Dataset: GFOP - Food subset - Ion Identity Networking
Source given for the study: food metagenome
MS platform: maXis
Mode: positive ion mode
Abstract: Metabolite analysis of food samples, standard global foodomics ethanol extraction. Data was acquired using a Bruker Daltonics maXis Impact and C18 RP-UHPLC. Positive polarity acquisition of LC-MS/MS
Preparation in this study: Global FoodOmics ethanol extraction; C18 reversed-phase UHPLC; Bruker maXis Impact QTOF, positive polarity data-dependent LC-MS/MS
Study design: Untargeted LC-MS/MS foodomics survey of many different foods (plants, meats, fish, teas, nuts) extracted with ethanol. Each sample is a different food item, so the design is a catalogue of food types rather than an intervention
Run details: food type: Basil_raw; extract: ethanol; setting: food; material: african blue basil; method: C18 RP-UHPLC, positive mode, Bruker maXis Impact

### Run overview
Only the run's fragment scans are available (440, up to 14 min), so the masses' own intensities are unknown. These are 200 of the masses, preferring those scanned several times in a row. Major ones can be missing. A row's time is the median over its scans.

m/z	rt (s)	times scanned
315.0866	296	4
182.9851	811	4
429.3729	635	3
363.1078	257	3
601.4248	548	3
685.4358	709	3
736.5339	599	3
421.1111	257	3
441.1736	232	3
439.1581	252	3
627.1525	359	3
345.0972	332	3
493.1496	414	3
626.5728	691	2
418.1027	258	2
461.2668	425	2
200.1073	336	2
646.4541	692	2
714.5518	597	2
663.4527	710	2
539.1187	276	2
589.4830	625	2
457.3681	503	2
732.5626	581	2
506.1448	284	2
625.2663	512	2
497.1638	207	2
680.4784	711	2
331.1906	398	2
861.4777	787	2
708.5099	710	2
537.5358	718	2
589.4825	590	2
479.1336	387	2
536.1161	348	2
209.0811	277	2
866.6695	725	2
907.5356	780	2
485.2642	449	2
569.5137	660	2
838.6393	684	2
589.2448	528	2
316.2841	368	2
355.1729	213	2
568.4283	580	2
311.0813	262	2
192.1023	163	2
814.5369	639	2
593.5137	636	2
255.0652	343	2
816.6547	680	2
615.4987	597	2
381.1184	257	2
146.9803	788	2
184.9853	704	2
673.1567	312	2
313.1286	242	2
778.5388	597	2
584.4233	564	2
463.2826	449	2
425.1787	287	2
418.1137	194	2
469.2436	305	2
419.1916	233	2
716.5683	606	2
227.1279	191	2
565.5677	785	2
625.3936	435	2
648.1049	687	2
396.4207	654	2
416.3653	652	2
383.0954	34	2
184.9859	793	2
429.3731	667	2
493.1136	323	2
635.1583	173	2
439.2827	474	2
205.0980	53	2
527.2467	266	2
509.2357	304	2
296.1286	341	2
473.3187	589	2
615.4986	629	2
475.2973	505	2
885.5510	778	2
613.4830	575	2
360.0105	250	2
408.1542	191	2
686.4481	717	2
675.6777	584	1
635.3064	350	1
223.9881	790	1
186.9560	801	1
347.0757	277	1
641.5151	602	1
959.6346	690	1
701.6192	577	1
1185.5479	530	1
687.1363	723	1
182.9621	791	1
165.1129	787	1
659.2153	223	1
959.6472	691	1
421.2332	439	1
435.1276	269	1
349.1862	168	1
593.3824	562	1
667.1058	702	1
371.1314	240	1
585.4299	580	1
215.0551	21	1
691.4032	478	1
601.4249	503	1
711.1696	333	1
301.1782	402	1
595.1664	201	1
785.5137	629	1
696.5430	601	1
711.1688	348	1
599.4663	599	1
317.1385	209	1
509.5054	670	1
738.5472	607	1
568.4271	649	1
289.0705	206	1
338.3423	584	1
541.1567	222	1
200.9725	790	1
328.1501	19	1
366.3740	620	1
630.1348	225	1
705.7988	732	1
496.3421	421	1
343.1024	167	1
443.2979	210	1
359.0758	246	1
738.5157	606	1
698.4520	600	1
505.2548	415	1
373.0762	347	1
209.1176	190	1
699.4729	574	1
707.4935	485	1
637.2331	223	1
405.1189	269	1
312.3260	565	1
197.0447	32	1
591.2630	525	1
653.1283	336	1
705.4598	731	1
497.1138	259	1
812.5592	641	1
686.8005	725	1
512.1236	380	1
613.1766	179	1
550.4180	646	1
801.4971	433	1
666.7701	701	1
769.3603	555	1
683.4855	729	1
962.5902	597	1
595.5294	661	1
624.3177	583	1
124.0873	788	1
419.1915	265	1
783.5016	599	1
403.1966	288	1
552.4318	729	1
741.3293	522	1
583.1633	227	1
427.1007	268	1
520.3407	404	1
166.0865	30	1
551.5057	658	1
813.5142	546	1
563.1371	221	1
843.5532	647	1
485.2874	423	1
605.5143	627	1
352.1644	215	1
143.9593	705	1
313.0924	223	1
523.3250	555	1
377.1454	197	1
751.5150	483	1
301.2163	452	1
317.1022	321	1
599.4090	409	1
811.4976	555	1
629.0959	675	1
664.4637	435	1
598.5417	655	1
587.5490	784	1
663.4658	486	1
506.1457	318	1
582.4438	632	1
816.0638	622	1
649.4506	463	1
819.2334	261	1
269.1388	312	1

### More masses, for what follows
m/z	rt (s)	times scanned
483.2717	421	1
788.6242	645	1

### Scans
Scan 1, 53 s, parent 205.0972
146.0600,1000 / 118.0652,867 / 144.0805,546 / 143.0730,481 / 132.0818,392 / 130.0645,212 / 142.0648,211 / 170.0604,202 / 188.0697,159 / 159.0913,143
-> [M+H]+ of Tryptophan (C11H12N2O2); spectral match. NC(Cc1c[nH]c2ccccc12)C(=O)O.
Assigned peaks:
170.0604 = C11H8NO+ loss of H2O + NH3
159.0913 = C10H11N2+ tryptophan immonium
146.0600 = C9H8NO+ loss of C2H5NO
144.0805 = C10H10N+ loss of CH3NO2
143.0730 = C10H9N+•
142.0648 = C10H8N+ loss of CH5NO2
132.0818 = C9H10N+ from *Cc1c[nH]c2ccccc12
130.0645 = C9H8N+ indolylmethyl (quinolinium)
118.0652 = C8H8N+ from *c1c[nH]c2ccccc12

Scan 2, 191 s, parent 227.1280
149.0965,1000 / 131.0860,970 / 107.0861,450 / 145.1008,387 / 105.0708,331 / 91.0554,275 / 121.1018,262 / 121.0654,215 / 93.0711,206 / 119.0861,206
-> Putatively 12-hydroxyjasmonic acid (C12H18O4, [M+H]+): O=C(O)CC1CCC(=O)C1CC=CCCO.
Assigned peaks:
149.0965 = C10H13O+ loss of C2H6O3
145.1008 = C11H13+
131.0860 = C10H11+
121.1018 = C9H13+
121.0654 = C8H9O+
119.0861 = C9H11+
107.0861 = C8H11+
105.0708 = C8H9+
91.0554 = C7H7+

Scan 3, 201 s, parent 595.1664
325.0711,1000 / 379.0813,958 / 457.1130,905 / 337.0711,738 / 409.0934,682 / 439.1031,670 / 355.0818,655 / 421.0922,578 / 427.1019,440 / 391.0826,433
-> Neutral formula C27H30O15 ([M+H]+); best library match Vicenin 2, SMILES OC1C(c2c(O)c(C3OC(CO)C(O)C(O)C3O)c(O)c3c(=O)cc(-c4ccc(O)cc4)oc23)OC(CO)C(O)C1O. Alternative with the same formula: 5,7-dihydroxy-3-(4-hydroxyphenyl)-6,8-bis[3,4,5-trihydroxy-6-(hydroxymethyl)oxan-2-yl]chromen-4-one (O=c1c(-c2ccc(O)cc2)coc2c(C3OC(CO)C(O)C(O)C3O)c(O)c(C3OC(CO)C(O)C(O)C3O)c(O)c12).
Assigned peaks:
457.1130 = C23H21O10+
427.1019 = C22H19O9+
355.0818 = C19H15O7+
337.0711 = C19H13O6+
325.0711 = C18H13O6+

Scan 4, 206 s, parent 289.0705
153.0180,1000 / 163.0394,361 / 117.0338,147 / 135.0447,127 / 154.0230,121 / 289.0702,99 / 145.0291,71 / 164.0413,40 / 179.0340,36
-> [M+H]+, C15H12O6, O=C1CC(c2ccc(O)c(O)c2)Oc2cc(O)cc(O)c21, Eriodictyol [level 2] Could also be O=C1c2cc(O)cc(O)c2OCC1c1ccc(O)c(O)c1.
Assigned peaks:
289.0702 = C15H13O6+ (precursor)
179.0340 = C9H7O4+
163.0394 = C9H7O3+
153.0180 = C7H5O4+
145.0291 = C9H5O2+
135.0447 = C8H7O2+
117.0338 = C8H5O+

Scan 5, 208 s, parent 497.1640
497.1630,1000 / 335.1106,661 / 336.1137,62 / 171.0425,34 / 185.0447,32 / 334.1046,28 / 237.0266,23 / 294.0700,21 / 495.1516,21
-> Putatively 4-Allyl-o-phenylenebis(beta-D-glucopyranoside) (C21H30O12, [M+Na]+): C=CCc1ccc(OC2OC(CO)C(O)C(O)C2O)c(OC2OC(CO)C(O)C(O)C2O)c1 Stereochemistry is not determined.
Assigned peaks:
497.1630 = C21H30NaO12+ (precursor)
335.1106 = C15H20NaO7+
185.0447 = C8H9O5+
171.0425 = C9H8NaO2+

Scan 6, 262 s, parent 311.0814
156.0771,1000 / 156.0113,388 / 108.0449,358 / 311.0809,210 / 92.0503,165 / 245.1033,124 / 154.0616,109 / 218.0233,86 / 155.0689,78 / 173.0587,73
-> Likely Sulfadimethoxine, COc1cc(NS(=O)(=O)c2ccc(N)cc2)nc(OC)n1 (C12H14N4O4S, [M+H]+). (p = 0.79). Class: Benzene and substituted derivatives.
Assigned peaks:
311.0809 = C12H15N4O4S+ (precursor)
245.1033 = C12H13N4O2+ loss of H2O2S
218.0233 = C6H8N3O4S+ from *S(=O)(=O)Nc1cc(OC)nc(OC)n1
156.0771 = C6H10N3O2+ from *Nc1cc(OC)nc(OC)n1
156.0113 = C6H6NO2S+ from *S(=O)(=O)c1ccc(N)cc1
154.0616 = C6H8N3O2+ from *Nc1cc(OC)nc(OC)n1
108.0449 = C6H6NO+
92.0503 = C6H6N+ from *c1ccc(N)cc1
Chance of each structure for C12H14N4O4S [M+H]+:
Sulfadimethoxine, COc1cc(NS(=O)(=O)c2ccc(N)cc2)nc(OC)n1 79%
sulphamoprine, COc1cc(OC)nc(NS(=O)(=O)c2ccc(N)cc2)n1 9%
Sulfadoxine, COc1ncnc(NS(=O)(=O)c2ccc(N)cc2)c1OC 5%
something else 7%

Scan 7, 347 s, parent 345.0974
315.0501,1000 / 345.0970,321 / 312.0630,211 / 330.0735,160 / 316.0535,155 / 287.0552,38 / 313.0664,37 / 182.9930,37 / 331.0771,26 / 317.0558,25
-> Neutral formula C18H16O7 ([M+H]+); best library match Nevadensin, SMILES COc1ccc(-c2cc(=O)c3c(O)c(OC)c(O)c(OC)c3o2)cc1.
Assigned peaks:
345.0970 = C18H17O7+ (precursor)
330.0735 = C17H14O7+•
315.0501 = C16H11O7+ loss of C2H6
312.0630 = C17H12O6+•
287.0552 = C15H11O6+ loss of C3H6O

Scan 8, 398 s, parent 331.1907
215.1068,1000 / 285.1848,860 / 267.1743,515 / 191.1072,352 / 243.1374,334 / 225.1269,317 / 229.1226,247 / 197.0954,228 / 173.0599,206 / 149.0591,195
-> [M+H]+ of carnosol (C20H26O4); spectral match. CC(C)c1cc2c(c(O)c1O)C13CCCC(C)(C)C1CC2OC3=O.
Assigned peaks:
285.1848 = C19H25O2+ loss of CH2O2
267.1743 = C19H23O+ loss of CH2O2 + H2O
229.1226 = C15H17O2+
225.1269 = C16H17O+
215.1068 = C14H15O2+
191.1072 = C12H15O2+
173.0599 = C11H9O2+
149.0591 = C9H9O2+

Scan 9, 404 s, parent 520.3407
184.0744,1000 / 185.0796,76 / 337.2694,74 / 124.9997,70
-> Probably LPC 18:2, C26H50NO7P, as [M+H]+. (p = 0.84).
Assigned peaks:
184.0744 = C5H15NO4P+
124.9997 = C2H6O4P+

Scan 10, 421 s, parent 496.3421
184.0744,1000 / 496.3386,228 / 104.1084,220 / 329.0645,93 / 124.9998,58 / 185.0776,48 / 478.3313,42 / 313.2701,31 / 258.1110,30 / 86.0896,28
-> LPC 16:0, C24H50NO7P, [M+H]+; lysophosphatidylcholine by its class-specific fragments.
Assigned peaks:
496.3386 = C24H51NO7P+ (precursor)
478.3313 = C24H49NO6P+ loss of H2O
184.0744 = C5H15NO4P+
124.9998 = C2H6O4P+

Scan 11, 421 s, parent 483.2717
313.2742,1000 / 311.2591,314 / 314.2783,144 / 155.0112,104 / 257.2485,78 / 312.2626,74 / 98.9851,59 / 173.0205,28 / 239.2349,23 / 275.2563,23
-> A weak lead: LPG 16:1, C22H43O9P, [M+H]+. (p = 0.54).
Assigned peaks:
313.2742 = C19H37O3+
311.2591 = C19H35O3+
257.2485 = C16H33O2+
155.0112 = C3H8O5P+
98.9851 = H4O4P+

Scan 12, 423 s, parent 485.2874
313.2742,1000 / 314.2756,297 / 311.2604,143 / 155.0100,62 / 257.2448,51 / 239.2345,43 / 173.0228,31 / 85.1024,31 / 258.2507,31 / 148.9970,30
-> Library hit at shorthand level: LPG 16:0 | C22H45O9P | [M+H]+.
Assigned peaks:
313.2742 = C19H37O3+
155.0100 = C3H8O5P+

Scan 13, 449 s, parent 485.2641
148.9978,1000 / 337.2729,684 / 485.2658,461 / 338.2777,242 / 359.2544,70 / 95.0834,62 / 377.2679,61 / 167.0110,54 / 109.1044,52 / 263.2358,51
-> Tentatively CCCCCC=CCC=CCCCCCCCC(=O)OCC(O)COP(=O)(O)OCC or a related isomer (C23H43O7P, [M+Na]+). (p = 0.52). Class: Glycerophospholipids.
Assigned peaks:
485.2658 = C23H43NaO7P+ (precursor)
337.2729 = C19H38NaO3+
263.2358 = C16H32NaO+
148.9978 = C2H7NaO4P+
Chance of each structure for C23H43O7P [M+Na]+:
CCCCCC=CCC=CCCCCCCCC(=O)OCC(O)COP(=O)(O)OCC 35%
CCCCCC=CCC=CCCCCCCCC(=O)OCC(O)COP(=O)(OC)OC (in silico) 7%
something else 58%

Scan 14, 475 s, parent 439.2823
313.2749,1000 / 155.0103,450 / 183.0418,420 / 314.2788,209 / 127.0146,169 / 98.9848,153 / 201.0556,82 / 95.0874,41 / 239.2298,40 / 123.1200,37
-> Tentatively CCCCCCCCCCCCCCCC(=O)OCC(O)COP(=O)(O)OCC or a related isomer (C21H43O7P, [M+H]+). (p = 0.69).
Assigned peaks:
313.2749 = C19H37O3+
183.0418 = C5H12O5P+
155.0103 = C3H8O5P+
98.9848 = H4O4P+

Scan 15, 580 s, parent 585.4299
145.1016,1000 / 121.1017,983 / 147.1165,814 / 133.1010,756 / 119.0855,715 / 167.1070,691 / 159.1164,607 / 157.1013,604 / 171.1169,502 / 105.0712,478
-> Putatively Antheraxanthin (C40H56O3, [M+H]+): CC(C=CC=C(C)C=CC1=C(C)CC(O)CC1(C)C)=CC=CC=C(C)C=CC=C(C)C=CC12OC1(C)CC(O)CC2(C)C.
Assigned peaks:
171.1169 = C13H15+
159.1164 = C12H15+
157.1013 = C12H13+
147.1165 = C11H15+
145.1016 = C11H13+
133.1010 = C10H13+
121.1017 = C9H13+
119.0855 = C9H11+

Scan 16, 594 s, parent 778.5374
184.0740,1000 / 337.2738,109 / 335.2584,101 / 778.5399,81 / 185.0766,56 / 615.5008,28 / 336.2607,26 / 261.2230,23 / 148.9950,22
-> [M+H]+ of PC 36:6, C44H76NO8P (rule-based lipid annotation).
Assigned peaks:
778.5399 = C44H77NO8P+ (precursor)
337.2738 = C21H37O3+
335.2584 = C21H35O3+
184.0740 = C5H15NO4P+

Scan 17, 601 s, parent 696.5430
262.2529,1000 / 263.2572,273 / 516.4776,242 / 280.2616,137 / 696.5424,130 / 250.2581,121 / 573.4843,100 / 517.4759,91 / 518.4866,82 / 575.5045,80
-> A weak lead: HexCer 34:3;O2, C40H73NO8, [M+H]+. (p = 0.62).
Assigned peaks:
696.5424 = C40H74NO8+ (precursor)
575.5045 = C37H67O4+
517.4759 = C38H61+
516.4776 = C34H62NO2+
262.2529 = C18H32N+

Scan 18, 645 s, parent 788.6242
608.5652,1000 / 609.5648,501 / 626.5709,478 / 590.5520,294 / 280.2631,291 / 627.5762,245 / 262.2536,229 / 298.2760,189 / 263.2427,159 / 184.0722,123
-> A weak lead: HexCer 38:1;O4, C44H85NO10, [M+H]+. (p = 0.62).
Assigned peaks:
626.5709 = C38H76NO5+
609.5648 = C42H73O2+
608.5652 = C38H74NO4+
590.5520 = C38H72NO3+
298.2760 = C18H36NO2+
280.2631 = C18H34NO+
262.2536 = C18H32N+

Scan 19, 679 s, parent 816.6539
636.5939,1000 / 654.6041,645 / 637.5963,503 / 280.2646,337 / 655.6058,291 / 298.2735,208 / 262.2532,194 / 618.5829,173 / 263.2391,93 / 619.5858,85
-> A weak lead: HexCer 40:1;O4, C46H89NO10, [M+H]+. (p = 0.67).
Assigned peaks:
654.6041 = C40H80NO5+
637.5963 = C44H77O2+
636.5939 = C40H78NO4+
618.5829 = C40H76NO3+
298.2735 = C18H36NO2+
280.2646 = C18H34NO+
262.2532 = C18H32N+

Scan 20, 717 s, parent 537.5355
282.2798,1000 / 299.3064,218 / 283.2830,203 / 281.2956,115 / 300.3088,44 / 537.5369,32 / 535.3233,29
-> Tentatively N-[2-(hexadecanoylamino)ethyl]hexadecanamide, CCCCCCCCCCCCCCCC(=O)NCCNC(=O)CCCCCCCCCCCCCCC or a related isomer (C34H68N2O2, [M+H]+). (p = 0.68).
Assigned peaks:
537.5369 = C34H69N2O2+ (precursor)
299.3064 = C18H39N2O+
282.2798 = C18H36NO+
281.2956 = C18H37N2+

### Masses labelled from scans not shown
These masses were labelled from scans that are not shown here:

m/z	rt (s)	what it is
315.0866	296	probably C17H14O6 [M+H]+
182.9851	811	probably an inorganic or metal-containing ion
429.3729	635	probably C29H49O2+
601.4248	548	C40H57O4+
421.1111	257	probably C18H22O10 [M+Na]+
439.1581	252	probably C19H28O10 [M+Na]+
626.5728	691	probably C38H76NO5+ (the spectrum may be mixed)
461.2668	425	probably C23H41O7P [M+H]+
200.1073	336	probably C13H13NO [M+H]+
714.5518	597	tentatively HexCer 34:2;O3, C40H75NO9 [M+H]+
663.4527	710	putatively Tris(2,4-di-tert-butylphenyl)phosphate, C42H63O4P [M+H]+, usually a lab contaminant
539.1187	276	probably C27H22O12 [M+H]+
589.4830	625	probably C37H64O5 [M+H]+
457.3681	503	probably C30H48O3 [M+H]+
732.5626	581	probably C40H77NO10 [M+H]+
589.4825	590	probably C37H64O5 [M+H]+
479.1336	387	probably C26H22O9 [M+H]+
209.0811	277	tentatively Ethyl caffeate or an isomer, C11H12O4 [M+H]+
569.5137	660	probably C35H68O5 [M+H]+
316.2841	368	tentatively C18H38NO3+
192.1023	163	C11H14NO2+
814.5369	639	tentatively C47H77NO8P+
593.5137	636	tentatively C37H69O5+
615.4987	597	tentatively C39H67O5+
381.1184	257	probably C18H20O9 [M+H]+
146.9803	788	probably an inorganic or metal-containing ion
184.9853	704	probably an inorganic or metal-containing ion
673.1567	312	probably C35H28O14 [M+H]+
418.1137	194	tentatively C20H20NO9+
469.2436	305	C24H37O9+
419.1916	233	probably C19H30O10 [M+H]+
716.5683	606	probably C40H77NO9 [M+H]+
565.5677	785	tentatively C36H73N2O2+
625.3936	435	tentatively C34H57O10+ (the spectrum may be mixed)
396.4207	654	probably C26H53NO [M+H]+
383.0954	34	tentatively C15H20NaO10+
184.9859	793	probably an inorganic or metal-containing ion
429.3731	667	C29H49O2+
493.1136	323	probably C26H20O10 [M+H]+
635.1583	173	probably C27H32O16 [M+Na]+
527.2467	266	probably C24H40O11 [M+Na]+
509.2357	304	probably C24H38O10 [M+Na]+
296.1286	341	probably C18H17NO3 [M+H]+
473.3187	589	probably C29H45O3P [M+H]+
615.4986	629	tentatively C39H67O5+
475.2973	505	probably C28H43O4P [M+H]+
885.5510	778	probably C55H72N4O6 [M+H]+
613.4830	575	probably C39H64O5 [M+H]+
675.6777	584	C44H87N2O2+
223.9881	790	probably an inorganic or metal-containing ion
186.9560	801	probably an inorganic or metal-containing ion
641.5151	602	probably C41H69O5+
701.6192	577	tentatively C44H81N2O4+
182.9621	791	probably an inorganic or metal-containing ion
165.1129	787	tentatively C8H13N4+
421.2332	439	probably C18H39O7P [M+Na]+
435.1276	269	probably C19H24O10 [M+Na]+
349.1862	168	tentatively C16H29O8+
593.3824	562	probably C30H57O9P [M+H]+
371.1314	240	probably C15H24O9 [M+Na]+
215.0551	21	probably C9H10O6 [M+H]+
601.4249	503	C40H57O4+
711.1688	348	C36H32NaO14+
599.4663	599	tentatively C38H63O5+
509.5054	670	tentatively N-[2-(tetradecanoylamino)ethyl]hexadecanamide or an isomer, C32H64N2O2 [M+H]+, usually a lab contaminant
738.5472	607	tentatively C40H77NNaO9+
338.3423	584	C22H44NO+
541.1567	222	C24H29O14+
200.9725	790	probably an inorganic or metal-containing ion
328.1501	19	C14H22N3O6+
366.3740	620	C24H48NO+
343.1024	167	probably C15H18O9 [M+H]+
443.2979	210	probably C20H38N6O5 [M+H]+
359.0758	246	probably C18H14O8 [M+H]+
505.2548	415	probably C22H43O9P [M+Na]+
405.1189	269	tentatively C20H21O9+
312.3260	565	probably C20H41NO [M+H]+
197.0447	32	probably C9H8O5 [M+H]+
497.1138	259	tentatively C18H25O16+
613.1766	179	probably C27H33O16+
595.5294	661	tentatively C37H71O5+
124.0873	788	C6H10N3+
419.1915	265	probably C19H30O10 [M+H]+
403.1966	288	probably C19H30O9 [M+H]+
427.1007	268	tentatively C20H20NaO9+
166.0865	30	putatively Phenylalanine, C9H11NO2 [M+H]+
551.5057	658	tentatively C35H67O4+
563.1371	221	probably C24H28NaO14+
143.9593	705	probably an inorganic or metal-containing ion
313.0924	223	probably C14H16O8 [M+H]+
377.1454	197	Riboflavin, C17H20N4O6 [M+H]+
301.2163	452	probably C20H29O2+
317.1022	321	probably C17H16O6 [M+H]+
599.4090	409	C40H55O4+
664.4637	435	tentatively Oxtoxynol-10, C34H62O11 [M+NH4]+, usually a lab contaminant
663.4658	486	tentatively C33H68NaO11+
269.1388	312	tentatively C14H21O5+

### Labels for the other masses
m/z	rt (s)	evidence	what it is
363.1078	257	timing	probably [M+H-H2O]+ of the molecule that gives 381.1184 (C18H20O9)
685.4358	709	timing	probably [M+Na]+ of the molecule that gives 663.4527 (putatively Tris(2,4-di-tert-butylphenyl)phosphate), usually a lab contaminant
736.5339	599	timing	probably [M+Na]+ of the molecule that gives 714.5518 (tentatively HexCer 34:2;O3)
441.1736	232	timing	probably [M+Na]+ of the molecule that gives 419.1916 (C19H30O10)
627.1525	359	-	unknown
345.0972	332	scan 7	putatively Nevadensin, C18H16O7 [M+H]+
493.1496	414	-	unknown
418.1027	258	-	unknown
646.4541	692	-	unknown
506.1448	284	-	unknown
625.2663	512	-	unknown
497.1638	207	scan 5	putatively 4-Allyl-o-phenylenebis(beta-D-glucopyranoside) or an isomer, C21H30O12 [M+Na]+
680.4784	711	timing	probably [M+NH4]+ of the molecule that gives 663.4527 (putatively Tris(2,4-di-tert-butylphenyl)phosphate), usually a lab contaminant
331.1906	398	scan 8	putatively carnosol, C20H26O4 [M+H]+
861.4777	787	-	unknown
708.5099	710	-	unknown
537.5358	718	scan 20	tentatively N-[2-(hexadecanoylamino)ethyl]hexadecanamide or an isomer, C34H68N2O2 [M+H]+, usually a lab contaminant
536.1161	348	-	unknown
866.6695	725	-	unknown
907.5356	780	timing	probably [M+Na]+ of the molecule that gives 885.5510 (C55H72N4O6)
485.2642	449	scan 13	tentatively CCCCCC=CCC=CCCCCCCCC(=O)OCC(O)COP(=O)(O)OCC or an isomer, C23H43O7P [M+Na]+
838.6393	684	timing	probably [M+Na]+ of the molecule that gives 816.6547 (tentatively HexCer 40:1;O4)
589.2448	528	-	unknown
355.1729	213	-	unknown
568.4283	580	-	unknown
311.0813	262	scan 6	likely Sulfadimethoxine, C12H14N4O4S [M+H]+, often an added standard
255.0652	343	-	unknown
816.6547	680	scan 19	tentatively HexCer 40:1;O4, C46H89NO10 [M+H]+
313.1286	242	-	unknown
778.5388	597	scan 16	PC 36:6, C44H76NO8P [M+H]+
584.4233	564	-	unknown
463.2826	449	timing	probably [M+H]+ of the molecule that gives 485.2642 (tentatively CCCCCC=CCC=CCCCCCCCC(=O)OCC(O)COP(=O)(O)OCC or an isomer)
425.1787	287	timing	probably [M+Na]+ of the molecule that gives 403.1966 (C19H30O9)
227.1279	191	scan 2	putatively 12-hydroxyjasmonic acid, C12H18O4 [M+H]+
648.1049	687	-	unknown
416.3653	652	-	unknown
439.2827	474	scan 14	tentatively CCCCCCCCCCCCCCCC(=O)OCC(O)COP(=O)(O)OCC or an isomer, C21H43O7P [M+H]+
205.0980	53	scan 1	putatively Tryptophan, C11H12N2O2 [M+H]+
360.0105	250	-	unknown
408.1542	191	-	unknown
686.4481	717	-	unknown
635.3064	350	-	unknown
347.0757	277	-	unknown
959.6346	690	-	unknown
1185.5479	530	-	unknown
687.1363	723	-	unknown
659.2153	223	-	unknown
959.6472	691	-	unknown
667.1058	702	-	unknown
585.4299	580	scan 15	putatively Antheraxanthin, C40H56O3 [M+H]+
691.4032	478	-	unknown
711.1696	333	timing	probably [2M+Na]+ of the molecule that gives 345.0972 (putatively Nevadensin)
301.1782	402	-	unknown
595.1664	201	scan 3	putatively Vicenin 2 or an isomer, C27H30O15 [M+H]+
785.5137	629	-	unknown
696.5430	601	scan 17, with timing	tentatively HexCer 34:3;O2, C40H73NO8 [M+H]+, though it may just be [M+H-H2O]+ of the molecule that gives 714.5518 (tentatively HexCer 34:2;O3)
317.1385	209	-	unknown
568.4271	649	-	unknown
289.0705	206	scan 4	putatively Eriodictyol or an isomer, C15H12O6 [M+H]+
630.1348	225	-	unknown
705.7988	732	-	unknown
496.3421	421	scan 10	LPC 16:0, C24H50NO7P [M+H]+
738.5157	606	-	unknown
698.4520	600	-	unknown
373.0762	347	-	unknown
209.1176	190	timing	probably [M+H-H2O]+ of the molecule that gives 227.1279 (putatively 12-hydroxyjasmonic acid)
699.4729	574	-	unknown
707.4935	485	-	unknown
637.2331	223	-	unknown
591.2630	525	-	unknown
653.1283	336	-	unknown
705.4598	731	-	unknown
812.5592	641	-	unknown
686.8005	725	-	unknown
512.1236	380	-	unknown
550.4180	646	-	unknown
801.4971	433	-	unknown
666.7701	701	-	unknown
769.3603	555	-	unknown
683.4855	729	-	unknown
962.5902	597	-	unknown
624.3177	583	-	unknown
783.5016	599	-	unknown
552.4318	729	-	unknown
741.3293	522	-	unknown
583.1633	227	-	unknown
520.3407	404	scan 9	likely LPC 18:2, C26H50NO7P [M+H]+
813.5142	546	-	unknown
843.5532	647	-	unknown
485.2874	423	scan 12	putatively LPG 16:0, C22H45O9P [M+H]+
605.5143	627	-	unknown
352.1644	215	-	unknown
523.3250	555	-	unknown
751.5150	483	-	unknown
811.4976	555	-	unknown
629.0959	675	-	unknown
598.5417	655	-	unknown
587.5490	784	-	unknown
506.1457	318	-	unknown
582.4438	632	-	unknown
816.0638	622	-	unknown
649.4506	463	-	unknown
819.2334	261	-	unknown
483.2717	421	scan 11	tentatively LPG 16:1, C22H43O9P [M+H]+
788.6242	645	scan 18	tentatively HexCer 38:1;O4, C44H85NO10 [M+H]+

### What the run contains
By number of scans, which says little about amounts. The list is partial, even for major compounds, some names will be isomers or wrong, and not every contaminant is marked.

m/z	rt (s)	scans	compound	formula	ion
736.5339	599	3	tentatively HexCer 34:2;O3	C40H75NO9	probably [M+Na]+
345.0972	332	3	putatively Nevadensin	C18H16O7	[M+H]+
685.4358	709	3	putatively Tris(2,4-di-tert-butylphenyl)phosphate, usually a lab contaminant	C42H63O4P	probably [M+Na]+
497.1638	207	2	putatively 4-Allyl-o-phenylenebis(beta-D-glucopyranoside) or an isomer	C21H30O12	[M+Na]+
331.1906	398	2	putatively carnosol	C20H26O4	[M+H]+
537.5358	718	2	tentatively N-[2-(hexadecanoylamino)ethyl]hexadecanamide or an isomer, usually a lab contaminant	C34H68N2O2	[M+H]+
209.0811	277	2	tentatively Ethyl caffeate or an isomer	C11H12O4	[M+H]+
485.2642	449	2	tentatively CCCCCC=CCC=CCCCCCCCC(=O)OCC(O)COP(=O)(O)OCC or an isomer	C23H43O7P	[M+Na]+
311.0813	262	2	likely Sulfadimethoxine, often an added standard	C12H14N4O4S	[M+H]+
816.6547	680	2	tentatively HexCer 40:1;O4	C46H89NO10	[M+H]+
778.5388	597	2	PC 36:6	C44H76NO8P	[M+H]+
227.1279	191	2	putatively 12-hydroxyjasmonic acid	C12H18O4	[M+H]+
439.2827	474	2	tentatively CCCCCCCCCCCCCCCC(=O)OCC(O)COP(=O)(O)OCC or an isomer	C21H43O7P	[M+H]+
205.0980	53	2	putatively Tryptophan	C11H12N2O2	[M+H]+
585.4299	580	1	putatively Antheraxanthin	C40H56O3	[M+H]+
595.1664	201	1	putatively Vicenin 2 or an isomer	C27H30O15	[M+H]+
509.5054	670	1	tentatively N-[2-(tetradecanoylamino)ethyl]hexadecanamide or an isomer, usually a lab contaminant	C32H64N2O2	[M+H]+
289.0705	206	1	putatively Eriodictyol or an isomer	C15H12O6	[M+H]+
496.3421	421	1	LPC 16:0	C24H50NO7P	[M+H]+
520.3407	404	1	likely LPC 18:2	C26H50NO7P	[M+H]+
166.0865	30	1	putatively Phenylalanine	C9H11NO2	[M+H]+
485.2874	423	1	putatively LPG 16:0	C22H45O9P	[M+H]+
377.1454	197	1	Riboflavin	C17H20N4O6	[M+H]+
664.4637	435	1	tentatively Oxtoxynol-10, usually a lab contaminant	C34H62O11	[M+NH4]+
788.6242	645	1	tentatively HexCer 38:1;O4	C44H85NO10	[M+H]+
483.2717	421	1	tentatively LPG 16:1	C22H43O9P	[M+H]+